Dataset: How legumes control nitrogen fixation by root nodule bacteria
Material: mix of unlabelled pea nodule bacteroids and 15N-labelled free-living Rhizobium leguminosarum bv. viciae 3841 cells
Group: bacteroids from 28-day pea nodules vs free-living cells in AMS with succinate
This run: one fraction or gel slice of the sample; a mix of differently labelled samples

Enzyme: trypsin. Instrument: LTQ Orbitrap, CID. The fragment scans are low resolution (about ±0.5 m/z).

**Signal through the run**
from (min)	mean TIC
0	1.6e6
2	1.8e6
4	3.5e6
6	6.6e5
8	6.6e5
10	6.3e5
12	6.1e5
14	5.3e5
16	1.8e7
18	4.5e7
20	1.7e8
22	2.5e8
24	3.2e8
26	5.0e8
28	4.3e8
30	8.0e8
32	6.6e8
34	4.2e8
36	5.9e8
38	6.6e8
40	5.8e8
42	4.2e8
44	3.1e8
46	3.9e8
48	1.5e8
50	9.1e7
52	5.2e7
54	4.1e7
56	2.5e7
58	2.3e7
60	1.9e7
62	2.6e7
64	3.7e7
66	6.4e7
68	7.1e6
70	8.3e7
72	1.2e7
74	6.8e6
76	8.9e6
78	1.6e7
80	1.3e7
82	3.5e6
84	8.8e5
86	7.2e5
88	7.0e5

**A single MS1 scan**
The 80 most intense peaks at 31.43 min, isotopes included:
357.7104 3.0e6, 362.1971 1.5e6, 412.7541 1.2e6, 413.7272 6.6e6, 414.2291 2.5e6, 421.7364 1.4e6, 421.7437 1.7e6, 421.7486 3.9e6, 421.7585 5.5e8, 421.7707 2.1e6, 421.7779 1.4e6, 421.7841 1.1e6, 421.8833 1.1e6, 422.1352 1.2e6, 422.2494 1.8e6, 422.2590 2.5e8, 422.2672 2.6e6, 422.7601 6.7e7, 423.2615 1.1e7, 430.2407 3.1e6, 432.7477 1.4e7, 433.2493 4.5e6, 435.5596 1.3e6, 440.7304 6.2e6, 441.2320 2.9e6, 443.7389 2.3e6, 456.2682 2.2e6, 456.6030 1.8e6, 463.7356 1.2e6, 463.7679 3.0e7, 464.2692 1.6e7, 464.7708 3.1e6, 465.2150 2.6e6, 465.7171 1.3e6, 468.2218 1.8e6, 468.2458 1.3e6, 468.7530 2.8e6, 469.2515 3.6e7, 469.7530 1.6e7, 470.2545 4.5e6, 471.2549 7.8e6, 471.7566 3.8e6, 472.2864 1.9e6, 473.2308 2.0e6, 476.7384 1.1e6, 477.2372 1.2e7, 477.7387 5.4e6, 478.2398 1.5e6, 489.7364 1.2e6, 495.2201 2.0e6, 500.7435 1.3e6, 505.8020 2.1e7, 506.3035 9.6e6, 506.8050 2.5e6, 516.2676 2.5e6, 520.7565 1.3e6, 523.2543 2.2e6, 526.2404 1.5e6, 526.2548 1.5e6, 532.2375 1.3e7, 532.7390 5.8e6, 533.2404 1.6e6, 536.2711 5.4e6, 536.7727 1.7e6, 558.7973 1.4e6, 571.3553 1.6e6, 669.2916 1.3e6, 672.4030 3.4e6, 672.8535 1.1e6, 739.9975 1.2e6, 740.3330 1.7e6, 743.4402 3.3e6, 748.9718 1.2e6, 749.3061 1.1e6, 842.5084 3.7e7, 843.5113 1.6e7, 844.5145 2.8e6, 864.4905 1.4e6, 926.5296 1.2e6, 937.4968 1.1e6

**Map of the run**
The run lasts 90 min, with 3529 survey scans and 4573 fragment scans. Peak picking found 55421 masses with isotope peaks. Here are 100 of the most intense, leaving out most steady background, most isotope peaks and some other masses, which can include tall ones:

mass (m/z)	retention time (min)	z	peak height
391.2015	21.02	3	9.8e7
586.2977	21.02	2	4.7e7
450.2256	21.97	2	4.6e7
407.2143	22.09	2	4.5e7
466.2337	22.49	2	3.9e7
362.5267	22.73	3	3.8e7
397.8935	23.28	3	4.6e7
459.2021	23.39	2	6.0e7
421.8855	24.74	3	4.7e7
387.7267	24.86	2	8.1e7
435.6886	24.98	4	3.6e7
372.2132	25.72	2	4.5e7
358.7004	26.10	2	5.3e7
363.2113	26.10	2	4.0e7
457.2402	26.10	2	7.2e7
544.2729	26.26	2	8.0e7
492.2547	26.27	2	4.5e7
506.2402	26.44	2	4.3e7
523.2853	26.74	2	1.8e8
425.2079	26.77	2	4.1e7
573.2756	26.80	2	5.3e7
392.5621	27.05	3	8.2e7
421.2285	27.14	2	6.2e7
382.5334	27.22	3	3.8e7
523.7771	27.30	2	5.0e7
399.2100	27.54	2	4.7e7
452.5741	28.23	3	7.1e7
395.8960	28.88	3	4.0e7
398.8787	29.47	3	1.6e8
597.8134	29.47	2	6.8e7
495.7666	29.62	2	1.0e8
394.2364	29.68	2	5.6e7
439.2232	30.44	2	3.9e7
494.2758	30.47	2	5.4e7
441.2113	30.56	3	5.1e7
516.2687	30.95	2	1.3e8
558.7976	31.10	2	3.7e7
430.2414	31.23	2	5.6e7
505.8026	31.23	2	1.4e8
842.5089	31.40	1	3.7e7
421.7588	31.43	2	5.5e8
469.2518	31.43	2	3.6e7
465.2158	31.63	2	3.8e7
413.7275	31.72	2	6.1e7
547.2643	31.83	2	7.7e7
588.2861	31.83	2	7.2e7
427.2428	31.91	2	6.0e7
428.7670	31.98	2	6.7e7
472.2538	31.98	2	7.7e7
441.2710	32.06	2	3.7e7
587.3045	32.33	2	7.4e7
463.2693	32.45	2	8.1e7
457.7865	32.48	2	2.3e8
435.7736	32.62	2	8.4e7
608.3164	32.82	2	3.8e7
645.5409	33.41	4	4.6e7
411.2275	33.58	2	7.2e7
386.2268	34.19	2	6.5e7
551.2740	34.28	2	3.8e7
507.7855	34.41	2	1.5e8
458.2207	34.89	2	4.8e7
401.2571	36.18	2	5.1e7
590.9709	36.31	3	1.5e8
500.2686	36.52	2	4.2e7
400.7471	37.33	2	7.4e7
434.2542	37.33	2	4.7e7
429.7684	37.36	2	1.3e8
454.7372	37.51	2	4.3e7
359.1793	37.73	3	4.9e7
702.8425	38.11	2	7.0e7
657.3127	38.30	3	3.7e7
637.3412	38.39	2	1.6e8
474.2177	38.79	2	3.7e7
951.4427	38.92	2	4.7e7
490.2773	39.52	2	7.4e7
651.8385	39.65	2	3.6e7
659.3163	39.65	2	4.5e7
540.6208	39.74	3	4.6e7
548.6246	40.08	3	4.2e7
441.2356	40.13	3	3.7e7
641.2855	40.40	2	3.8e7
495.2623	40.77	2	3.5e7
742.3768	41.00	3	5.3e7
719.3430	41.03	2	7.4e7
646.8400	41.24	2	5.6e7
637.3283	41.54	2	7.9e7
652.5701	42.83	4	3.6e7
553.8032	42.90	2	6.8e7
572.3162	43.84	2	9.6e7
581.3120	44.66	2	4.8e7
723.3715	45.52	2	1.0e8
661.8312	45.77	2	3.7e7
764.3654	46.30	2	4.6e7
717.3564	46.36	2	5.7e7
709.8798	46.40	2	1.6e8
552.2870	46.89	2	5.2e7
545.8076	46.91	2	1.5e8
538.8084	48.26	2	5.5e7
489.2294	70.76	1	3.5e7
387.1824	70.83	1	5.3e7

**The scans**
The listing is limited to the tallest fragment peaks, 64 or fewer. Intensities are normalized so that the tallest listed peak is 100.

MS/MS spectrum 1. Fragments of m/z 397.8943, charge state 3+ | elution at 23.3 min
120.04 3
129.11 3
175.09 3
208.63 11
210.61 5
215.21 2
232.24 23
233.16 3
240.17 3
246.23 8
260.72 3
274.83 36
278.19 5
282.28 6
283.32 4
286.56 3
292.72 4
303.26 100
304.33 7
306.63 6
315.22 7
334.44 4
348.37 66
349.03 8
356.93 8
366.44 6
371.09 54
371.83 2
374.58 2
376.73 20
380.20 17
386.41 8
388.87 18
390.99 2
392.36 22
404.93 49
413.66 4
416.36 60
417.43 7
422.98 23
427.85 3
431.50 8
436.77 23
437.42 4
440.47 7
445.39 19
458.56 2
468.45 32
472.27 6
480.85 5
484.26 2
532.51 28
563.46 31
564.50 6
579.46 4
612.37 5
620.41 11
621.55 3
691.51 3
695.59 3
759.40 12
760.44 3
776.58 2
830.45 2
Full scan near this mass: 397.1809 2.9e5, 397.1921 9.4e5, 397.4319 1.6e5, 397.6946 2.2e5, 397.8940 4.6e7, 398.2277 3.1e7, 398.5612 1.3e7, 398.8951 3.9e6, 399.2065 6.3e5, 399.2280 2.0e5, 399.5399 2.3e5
First choice: KKPM(ox)AGFIAGR - 98%
Fragment matches: y4(2+) at 208.63 | y2-NH3 at 215.21 | y2 at 232.24 | y5(2+) at 282.28 | y3 at 303.26 | b7-H2O(2+) or b7-NH3(2+) at 380.20 | b7(2+) at 388.87 | p-H2O(3+) at 392.36 | y4 at 416.36 | y4 iso1 at 417.43 | b8(2+) at 445.39 | y9(2+) at 468.45 | b9(2+) at 480.85 | y10(2+) at 532.51 | y5 at 563.46 | y5 iso1 at 564.50 | y6 at 620.41 | y6 iso1 at 621.55 | y7 at 691.51 | b7 at 776.58

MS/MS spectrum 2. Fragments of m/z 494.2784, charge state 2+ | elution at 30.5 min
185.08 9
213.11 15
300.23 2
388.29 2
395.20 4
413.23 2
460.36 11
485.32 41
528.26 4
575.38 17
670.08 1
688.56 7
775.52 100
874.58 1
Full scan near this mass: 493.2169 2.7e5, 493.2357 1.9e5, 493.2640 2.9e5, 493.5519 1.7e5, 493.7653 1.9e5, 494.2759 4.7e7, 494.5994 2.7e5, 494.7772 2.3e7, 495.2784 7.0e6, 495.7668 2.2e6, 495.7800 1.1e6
First choice: IVSIDPTSR - 99%
Fragment matches: a2 at 185.08 | b2 at 213.11 | b3 at 300.23 | b4-H2O at 395.20 | b4 at 413.23 | y4 at 460.36 | p-H2O(2+) at 485.32 | b5 at 528.26 | y5 at 575.38 | y6 at 688.56 | y7 at 775.52 | y8 at 874.58

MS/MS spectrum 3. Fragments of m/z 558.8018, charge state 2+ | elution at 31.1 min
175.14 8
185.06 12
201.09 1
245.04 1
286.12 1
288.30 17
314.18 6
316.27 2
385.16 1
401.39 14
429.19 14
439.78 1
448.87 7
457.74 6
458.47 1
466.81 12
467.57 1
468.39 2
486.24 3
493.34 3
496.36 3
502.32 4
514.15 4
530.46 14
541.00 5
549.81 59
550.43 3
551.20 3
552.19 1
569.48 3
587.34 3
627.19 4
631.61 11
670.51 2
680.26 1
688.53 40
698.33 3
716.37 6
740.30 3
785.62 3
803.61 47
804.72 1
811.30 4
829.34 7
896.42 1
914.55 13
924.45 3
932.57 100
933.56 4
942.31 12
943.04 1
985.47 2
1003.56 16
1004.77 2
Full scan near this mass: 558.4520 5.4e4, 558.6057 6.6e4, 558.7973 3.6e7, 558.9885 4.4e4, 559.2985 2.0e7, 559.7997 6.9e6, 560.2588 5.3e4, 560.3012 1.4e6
First choice: IAEDGTEIIR - 99%
Fragment matches: y1 at 175.14 | b2 at 185.06 | y2 at 288.30 | b3 at 314.18 | y3 at 401.39 | b4 at 429.19 | y8(2+) at 466.81 | b5 at 486.24 | y9(2+) at 502.32 | y4 at 530.46 | p-H2O(2+) at 549.81 | b6-H2O at 569.48 | b6 at 587.34 | y5 at 631.61 | y6 at 688.53 | b7-H2O at 698.33 | b7 at 716.37 | y7-H2O at 785.62 | y7 at 803.61 | y7 iso1 at 804.72 | b8-H2O at 811.30 | b8 at 829.34 | y8-H2O or a9 at 914.55 | b9-H2O at 924.45 | y8 at 932.57 | y8 iso1 at 933.56 | b9 at 942.31 | y9-H2O at 985.47 | y9 at 1003.56

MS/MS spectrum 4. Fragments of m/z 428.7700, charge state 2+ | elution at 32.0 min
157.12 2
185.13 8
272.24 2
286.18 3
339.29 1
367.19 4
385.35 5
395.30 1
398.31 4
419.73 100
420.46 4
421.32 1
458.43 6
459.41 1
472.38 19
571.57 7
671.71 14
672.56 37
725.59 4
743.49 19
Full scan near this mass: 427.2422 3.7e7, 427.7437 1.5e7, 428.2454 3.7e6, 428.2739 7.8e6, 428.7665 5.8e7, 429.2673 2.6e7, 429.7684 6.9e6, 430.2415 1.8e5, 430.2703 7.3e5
First choice: LASVTIPR - 95%
Fragment matches: b2 at 185.13 | y3 at 385.35 | p-H2O(2+) at 419.73 | b5 at 472.38 | y6 at 672.56 | y7-H2O at 725.59 | y7 at 743.49

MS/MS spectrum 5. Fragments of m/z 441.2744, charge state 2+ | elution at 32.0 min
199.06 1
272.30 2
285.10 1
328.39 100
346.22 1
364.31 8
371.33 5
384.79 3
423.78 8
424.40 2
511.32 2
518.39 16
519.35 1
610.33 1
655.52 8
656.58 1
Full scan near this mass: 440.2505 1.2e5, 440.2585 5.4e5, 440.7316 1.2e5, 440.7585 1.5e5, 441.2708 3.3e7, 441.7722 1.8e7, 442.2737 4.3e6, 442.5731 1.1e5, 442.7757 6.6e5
First choice: LIHFVPR - 99%
Fragment matches: y5(2+) at 328.39 | b3 at 364.31 | y3 at 371.33 | y6(2+) at 384.79 | y4 at 518.39 | y4 iso1 at 519.35 | y5 at 655.52 | y5 iso1 at 656.58

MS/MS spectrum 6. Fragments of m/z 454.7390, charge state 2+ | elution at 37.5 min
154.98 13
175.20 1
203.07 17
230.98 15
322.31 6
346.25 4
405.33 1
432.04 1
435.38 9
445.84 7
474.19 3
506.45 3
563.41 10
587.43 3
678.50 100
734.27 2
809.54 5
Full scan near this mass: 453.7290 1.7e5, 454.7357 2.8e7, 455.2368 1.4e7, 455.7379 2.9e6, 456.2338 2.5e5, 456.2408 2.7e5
First choice: VMDGALFR - 99%
Fragment matches: y1 at 175.20 | a2 at 203.07 | y2 at 322.31 | b3 at 346.25 | y3 at 435.38 | p-H2O(2+) at 445.84 | b5 at 474.19 | y4 at 506.45 | y5 at 563.41 | b6 at 587.43 | y6 at 678.50 | y7 at 809.54

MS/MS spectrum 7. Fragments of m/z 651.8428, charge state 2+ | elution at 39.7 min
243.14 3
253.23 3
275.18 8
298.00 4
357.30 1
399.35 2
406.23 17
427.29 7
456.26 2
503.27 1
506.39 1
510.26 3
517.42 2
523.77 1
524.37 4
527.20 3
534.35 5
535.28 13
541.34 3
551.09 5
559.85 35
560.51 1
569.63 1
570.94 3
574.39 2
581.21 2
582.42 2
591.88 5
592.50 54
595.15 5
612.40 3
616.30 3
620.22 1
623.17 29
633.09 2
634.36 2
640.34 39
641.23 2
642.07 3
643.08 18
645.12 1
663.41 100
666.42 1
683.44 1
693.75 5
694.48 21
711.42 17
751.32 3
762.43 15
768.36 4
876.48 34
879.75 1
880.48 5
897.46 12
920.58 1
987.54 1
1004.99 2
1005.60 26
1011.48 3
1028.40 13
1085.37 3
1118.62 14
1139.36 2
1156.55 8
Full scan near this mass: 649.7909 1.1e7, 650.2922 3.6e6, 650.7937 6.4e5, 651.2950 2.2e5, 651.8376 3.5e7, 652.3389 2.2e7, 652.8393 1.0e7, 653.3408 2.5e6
First choice: ALLENVAGEMGAK - 99%
Fragment matches: y3 at 275.18 | a4 at 399.35 | y4 at 406.23 | b4 at 427.29 | b5-NH3 at 524.37 | y5 at 535.28 | b5 at 541.34 | y11(2+) at 559.85 | y6 at 592.50 | a6 at 612.40 | y12(2+) at 616.30 | b6 at 640.34 | b6 iso1 at 641.23 | p-H2O(2+) at 643.08 | y7 at 663.41 | b7-NH3 at 694.48 | b7 at 711.42 | b8-NH3 at 751.32 | y8 at 762.43 | b8 at 768.36 | y9 at 876.48 | b9-NH3 at 880.48 | b9 at 897.46 | y10 at 1005.60 | b10-NH3 at 1011.48 | b10 at 1028.40 | y11 at 1118.62 | b12 at 1156.55

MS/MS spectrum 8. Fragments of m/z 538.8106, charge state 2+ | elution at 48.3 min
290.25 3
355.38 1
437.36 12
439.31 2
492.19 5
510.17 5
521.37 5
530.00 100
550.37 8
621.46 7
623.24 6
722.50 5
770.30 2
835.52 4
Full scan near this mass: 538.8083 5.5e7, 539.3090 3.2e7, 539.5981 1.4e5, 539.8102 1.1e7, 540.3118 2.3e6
First choice: QLLTALFDR - 99%
Fragment matches: y2 at 290.25 | b3 at 355.38 | y3 at 437.36 | b4-NH3 at 439.31 | p-H2O(2+) at 530.00 | y4 at 550.37 | y5 at 621.46 | y6 at 722.50 | y7 at 835.52

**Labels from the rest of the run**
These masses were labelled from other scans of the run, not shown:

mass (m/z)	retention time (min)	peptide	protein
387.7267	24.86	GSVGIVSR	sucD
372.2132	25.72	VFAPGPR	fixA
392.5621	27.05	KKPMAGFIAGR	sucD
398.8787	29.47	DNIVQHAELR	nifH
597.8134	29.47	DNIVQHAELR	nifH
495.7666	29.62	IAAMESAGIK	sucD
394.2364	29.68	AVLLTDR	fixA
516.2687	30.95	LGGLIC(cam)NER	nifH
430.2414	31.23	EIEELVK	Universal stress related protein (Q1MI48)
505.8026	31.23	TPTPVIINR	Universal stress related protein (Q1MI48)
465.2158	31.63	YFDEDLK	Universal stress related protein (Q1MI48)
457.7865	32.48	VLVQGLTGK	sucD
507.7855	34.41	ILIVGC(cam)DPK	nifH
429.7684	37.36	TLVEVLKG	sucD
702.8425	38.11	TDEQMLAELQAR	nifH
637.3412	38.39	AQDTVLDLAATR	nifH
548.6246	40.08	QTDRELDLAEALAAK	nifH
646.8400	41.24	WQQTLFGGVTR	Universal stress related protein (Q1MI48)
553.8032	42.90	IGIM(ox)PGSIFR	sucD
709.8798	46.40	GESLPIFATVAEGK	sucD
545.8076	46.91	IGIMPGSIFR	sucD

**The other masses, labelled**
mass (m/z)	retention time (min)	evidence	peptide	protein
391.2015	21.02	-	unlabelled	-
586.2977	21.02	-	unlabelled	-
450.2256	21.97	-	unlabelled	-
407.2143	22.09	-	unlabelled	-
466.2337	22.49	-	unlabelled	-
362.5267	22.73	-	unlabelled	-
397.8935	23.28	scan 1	KKPM(ox)AGFIAGR	sucD
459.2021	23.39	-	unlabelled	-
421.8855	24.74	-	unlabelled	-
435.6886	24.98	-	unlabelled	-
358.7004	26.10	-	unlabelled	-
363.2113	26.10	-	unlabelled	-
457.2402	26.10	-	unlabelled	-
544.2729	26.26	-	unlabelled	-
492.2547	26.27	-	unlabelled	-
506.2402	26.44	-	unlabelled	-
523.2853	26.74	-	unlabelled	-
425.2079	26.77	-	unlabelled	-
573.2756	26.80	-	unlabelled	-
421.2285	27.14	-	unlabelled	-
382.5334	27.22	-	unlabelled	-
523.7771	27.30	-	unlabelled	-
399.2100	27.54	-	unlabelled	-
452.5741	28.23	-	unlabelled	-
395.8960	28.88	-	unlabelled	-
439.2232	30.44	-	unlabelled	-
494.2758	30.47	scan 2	IVSIDPTSR	fixA
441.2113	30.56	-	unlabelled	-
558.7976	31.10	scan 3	IAEDGTEIIR	sufC
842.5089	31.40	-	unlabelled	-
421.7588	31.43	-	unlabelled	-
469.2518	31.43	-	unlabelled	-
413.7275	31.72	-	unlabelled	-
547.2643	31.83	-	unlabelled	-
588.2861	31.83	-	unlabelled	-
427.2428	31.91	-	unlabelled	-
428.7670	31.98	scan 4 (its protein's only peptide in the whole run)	LASVTIPR	Glucosyl transferase (Q1MEC9) (rests on one peptide)
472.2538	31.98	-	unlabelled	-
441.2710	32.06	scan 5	LIHFVPR	nifH
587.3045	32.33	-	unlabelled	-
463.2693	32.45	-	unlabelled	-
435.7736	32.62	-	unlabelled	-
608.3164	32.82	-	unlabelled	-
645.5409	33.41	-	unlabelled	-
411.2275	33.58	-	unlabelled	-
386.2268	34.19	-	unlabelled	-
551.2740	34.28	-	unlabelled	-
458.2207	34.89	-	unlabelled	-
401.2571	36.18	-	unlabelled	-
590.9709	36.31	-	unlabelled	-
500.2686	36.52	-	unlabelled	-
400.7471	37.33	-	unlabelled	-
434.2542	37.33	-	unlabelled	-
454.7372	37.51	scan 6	VMDGALFR	Universal stress related protein (Q1MI48)
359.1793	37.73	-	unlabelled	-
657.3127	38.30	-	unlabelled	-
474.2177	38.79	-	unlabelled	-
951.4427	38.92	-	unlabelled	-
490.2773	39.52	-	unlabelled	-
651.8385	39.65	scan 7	ALLENVAGEMGAK	atpG
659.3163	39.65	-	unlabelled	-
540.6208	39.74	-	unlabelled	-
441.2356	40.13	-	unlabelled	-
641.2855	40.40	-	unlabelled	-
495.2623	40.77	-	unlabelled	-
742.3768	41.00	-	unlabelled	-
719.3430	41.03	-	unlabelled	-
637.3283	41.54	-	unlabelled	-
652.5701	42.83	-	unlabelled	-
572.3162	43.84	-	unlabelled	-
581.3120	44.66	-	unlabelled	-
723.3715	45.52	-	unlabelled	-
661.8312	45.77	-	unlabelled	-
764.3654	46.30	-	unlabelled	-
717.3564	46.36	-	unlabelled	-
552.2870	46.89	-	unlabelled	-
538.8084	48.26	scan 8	QLLTALFDR	DUF2076 domain-containing protein (Q1MDH3)
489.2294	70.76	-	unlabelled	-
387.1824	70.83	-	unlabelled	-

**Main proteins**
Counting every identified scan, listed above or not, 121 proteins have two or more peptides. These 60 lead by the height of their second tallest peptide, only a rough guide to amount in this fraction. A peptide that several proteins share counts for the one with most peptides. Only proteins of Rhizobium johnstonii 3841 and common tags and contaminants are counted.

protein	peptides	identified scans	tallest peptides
Succinate--CoA ligase [ADP-forming] subunit alpha (sucD, Q1MAW3)	17	49	2.3e8 1.6e8 1.5e8
Nitrogenase iron protein (nifH, Q1M7Z2)	16	40	1.6e8 1.6e8 1.5e8
Universal stress related protein (RL1868, Q1MI48)	16	36	1.4e8 5.6e7 5.6e7
FixA electron transfer protein (fixA, Q1M7V4)	18	23	5.6e7 5.4e7 4.5e7
ATP-binding component of ABC transporter (sufC, Q1MG55)	15	23	4.0e7 3.7e7 3.2e7
DUF2076 domain-containing protein (RL3516, Q1MDH3)	6	9	5.5e7 3.1e7 1.7e7
ATP synthase gamma chain (atpG, Q1MAZ1)	12	16	3.6e7 3.0e7 2.3e7
Ribonuclease E (rne, Q1MIH4)	8	12	3.3e7 2.8e7 1.6e7
Enoyl-[acyl-carrier-protein] reductase [NADH] (fabI2, Q1MKJ7)	12	13	1.9e7 1.9e7 1.9e7
Chitooligosaccharide deacetylase (RL3587, Q1MDA1)	10	12	1.6e7 1.6e7 1.1e7
Protein GrpE (grpE, Q1MMC9)	7	9	2.2e7 1.6e7 1.1e7
Succinate--CoA ligase [ADP-forming] subunit beta (sucC, Q1MAW1)	17	34	1.5e7 1.4e7 9.7e6
4-hydroxy-tetrahydrodipicolinate synthase (mosA, Q1MJ63)	11	23	2.1e7 1.4e7 1.2e7
Cytochrome oxidase subunit (fixO1, Q1M7U9)	5	7	1.4e7 1.4e7 2.3e6
Ribose-phosphate pyrophosphokinase (prs, Q1MDM1)	6	6	1.4e7 1.2e7 4.7e6
Chaperonin GroEL 1 (groEL1, Q1MKX4)	19	24	1.5e7 1.1e7 9.6e6
Glyceraldehyde-3-phosphate dehydrogenase (gap, Q1MC35)	13	14	1.2e7 1.1e7 4.6e6
Cbb3-type cytochrome c oxidase subunit (fixP2, Q1M8X3)	9	11	1.2e7 1.1e7 5.2e6
GFO/IDH/MocA family oxidoreductase (RL1574, Q1MIZ1)	6	7	1.8e7 1.1e7 8.9e6
Hydroxyacylglutathione hydrolase (gloB, Q1MB56)	5	6	1.4e7 1.1e7 7.6e6
Malate dehydrogenase (mdh, O33525)	16	20	1.1e7 1.0e7 7.9e6
Universal stress protein (pRL90047, Q1M8K9)	7	7	1.2e7 1.0e7 4.4e6
Small ribosomal subunit protein uS2 (rpsB, Q1MH54)	7	8	1.4e7 8.2e6 7.1e6
Succinate dehydrogenase iron-sulfur subunit (sdhB, Q1MAV6)	3	3	9.0e6 7.9e6 1.1e6
2,3,4,5-tetrahydropyridine-2,6-dicarboxylate N-succinyltransferase (dapD, Q1MM74)	9	10	9.4e6 7.8e6 6.7e6
3-mercaptopyruvate sulfurtransferase (sseA, Q1MHU0)	8	10	7.8e6 7.8e6 7.4e6
Transporter component protein (RL3686, Q1MD04)	6	7	3.0e7 7.8e6 6.9e6
Citrate synthase (ccsA, Q1MH41)	10	14	1.3e7 7.5e6 7.2e6
Trypsin (P00761, Sus scrofa), a common contaminant	5	19	9.6e7 7.1e6 2.0e6
Nitrogenase protein alpha chain (nifD, Q1M7Z3)	8	8	1.2e7 6.6e6 3.4e6
2,5-diketo-D-gluconic acid reductase A (dkgA, Q1MAJ7)	7	7	1.1e7 6.1e6 3.4e6
Conserved hypothetical exported protein (RL4103, Q1MBU1)	4	4	6.7e6 6.0e6 5.0e6
Glutathione S-transferase (pRL90186, Q1M924)	6	8	6.7e6 5.7e6 5.2e6
Enoyl-[acyl-carrier-protein] reductase [NADH] (fabI1, Q1MN46)	2	2	6.3e6 4.6e6
TolB-like protein (RL2687, Q1MFU7)	3	3	7.5e6 4.5e6 3.8e6
Dehydratase/oxidoreductase (RL1758, Q1MIF7)	8	10	4.9e6 3.8e6 3.3e6
Non-heme chloroperoxidase (cpo1, Q1MF17)	7	8	4.9e6 3.7e6 1.6e6
Probable branched-chain-amino-acid aminotransferase (ilvE, Q1MJN7)	4	8	6.3e6 3.7e6 3.5e6
prephenate dehydratase (RL0139, Q1MN24)	6	6	4.1e6 3.7e6 2.8e6
Electron transfer flavoprotein subunit alpha (etfA1, Q1MB76)	6	7	5.0e6 3.4e6 2.5e6
cysteine synthase (cysK, Q1MMH2)	6	8	4.1e6 3.1e6 2.7e6
Universal stress family protein (RL1949, Q1MHW8)	4	4	3.1e6 2.7e6 1.3e6
MYG1 family protein (RL3048, Q1MET9)	3	4	6.7e6 2.7e6 1.3e6
Virulence factor Evf domain-containing protein (pRL100193, Q1M7W1)	4	5	1.2e7 2.6e6 9.1e5
L-threonate dehydrogenase (pRL120616, Q1M3J8)	4	5	4.8e6 2.4e6 2.1e6
Xylose isomerase-like TIM barrel domain-containing protein (pRL110624, Q1M5B1)	3	3	4.8e6 2.4e6 0
DNA-directed RNA polymerase subunit alpha (rpoA, Q1MIB7)	4	4	3.4e6 2.3e6 1.1e6
4-deoxy-L-threo-5-hexosulose-uronate ketol-isomerase (kduI, Q1M5K6)	4	4	3.3e6 2.3e6 1.6e6
Serine protease (RL1419, Q1MJE6)	4	4	1.3e7 2.2e6 1.7e5
Probable branched-chain-amino-acid aminotransferase (RL2283, Q1MGZ2)	3	4	3.4e6 2.2e6 2.1e6
DUF4432 family protein (RL3341, Q1MDZ9)	2	2	3.9e6 2.2e6
Methionyl-tRNA formyltransferase (fmt, Q1MM78)	3	3	4.5e6 2.1e6 1.2e6
Electron transfer flavoprotein subunit beta (etfB1, Q1MB77)	3	4	3.0e6 1.9e6 1.3e6
4-aminobutyrate aminotransferase (goaG, Q1MN62)	5	5	3.3e6 1.8e6 7.4e5
SMP-30/Gluconolactonase/LRE-like region domain-containing protein (RL0914, Q1MKU3)	3	3	2.7e6 1.8e6 1.0e6
N-acetyl-gamma-glutamyl-phosphate reductase (argC, Q1MIP7)	4	4	2.7e6 1.7e6 7.7e5
Aldolase (RL1161, Q1MK52)	4	4	4.3e6 1.7e6 1.4e6
Dihydrodipicolinate synthase (pRL100268, Q1M7N5)	3	3	3.0e6 1.7e6 1.5e6
Nitrogenase molybdenum-iron protein beta chain (nifK, Q1M7Z4)	5	5	1.7e6 1.6e6 8.6e5
Trigger factor (tig, Q1MHK9)	5	5	2.1e6 1.5e6 9.7e5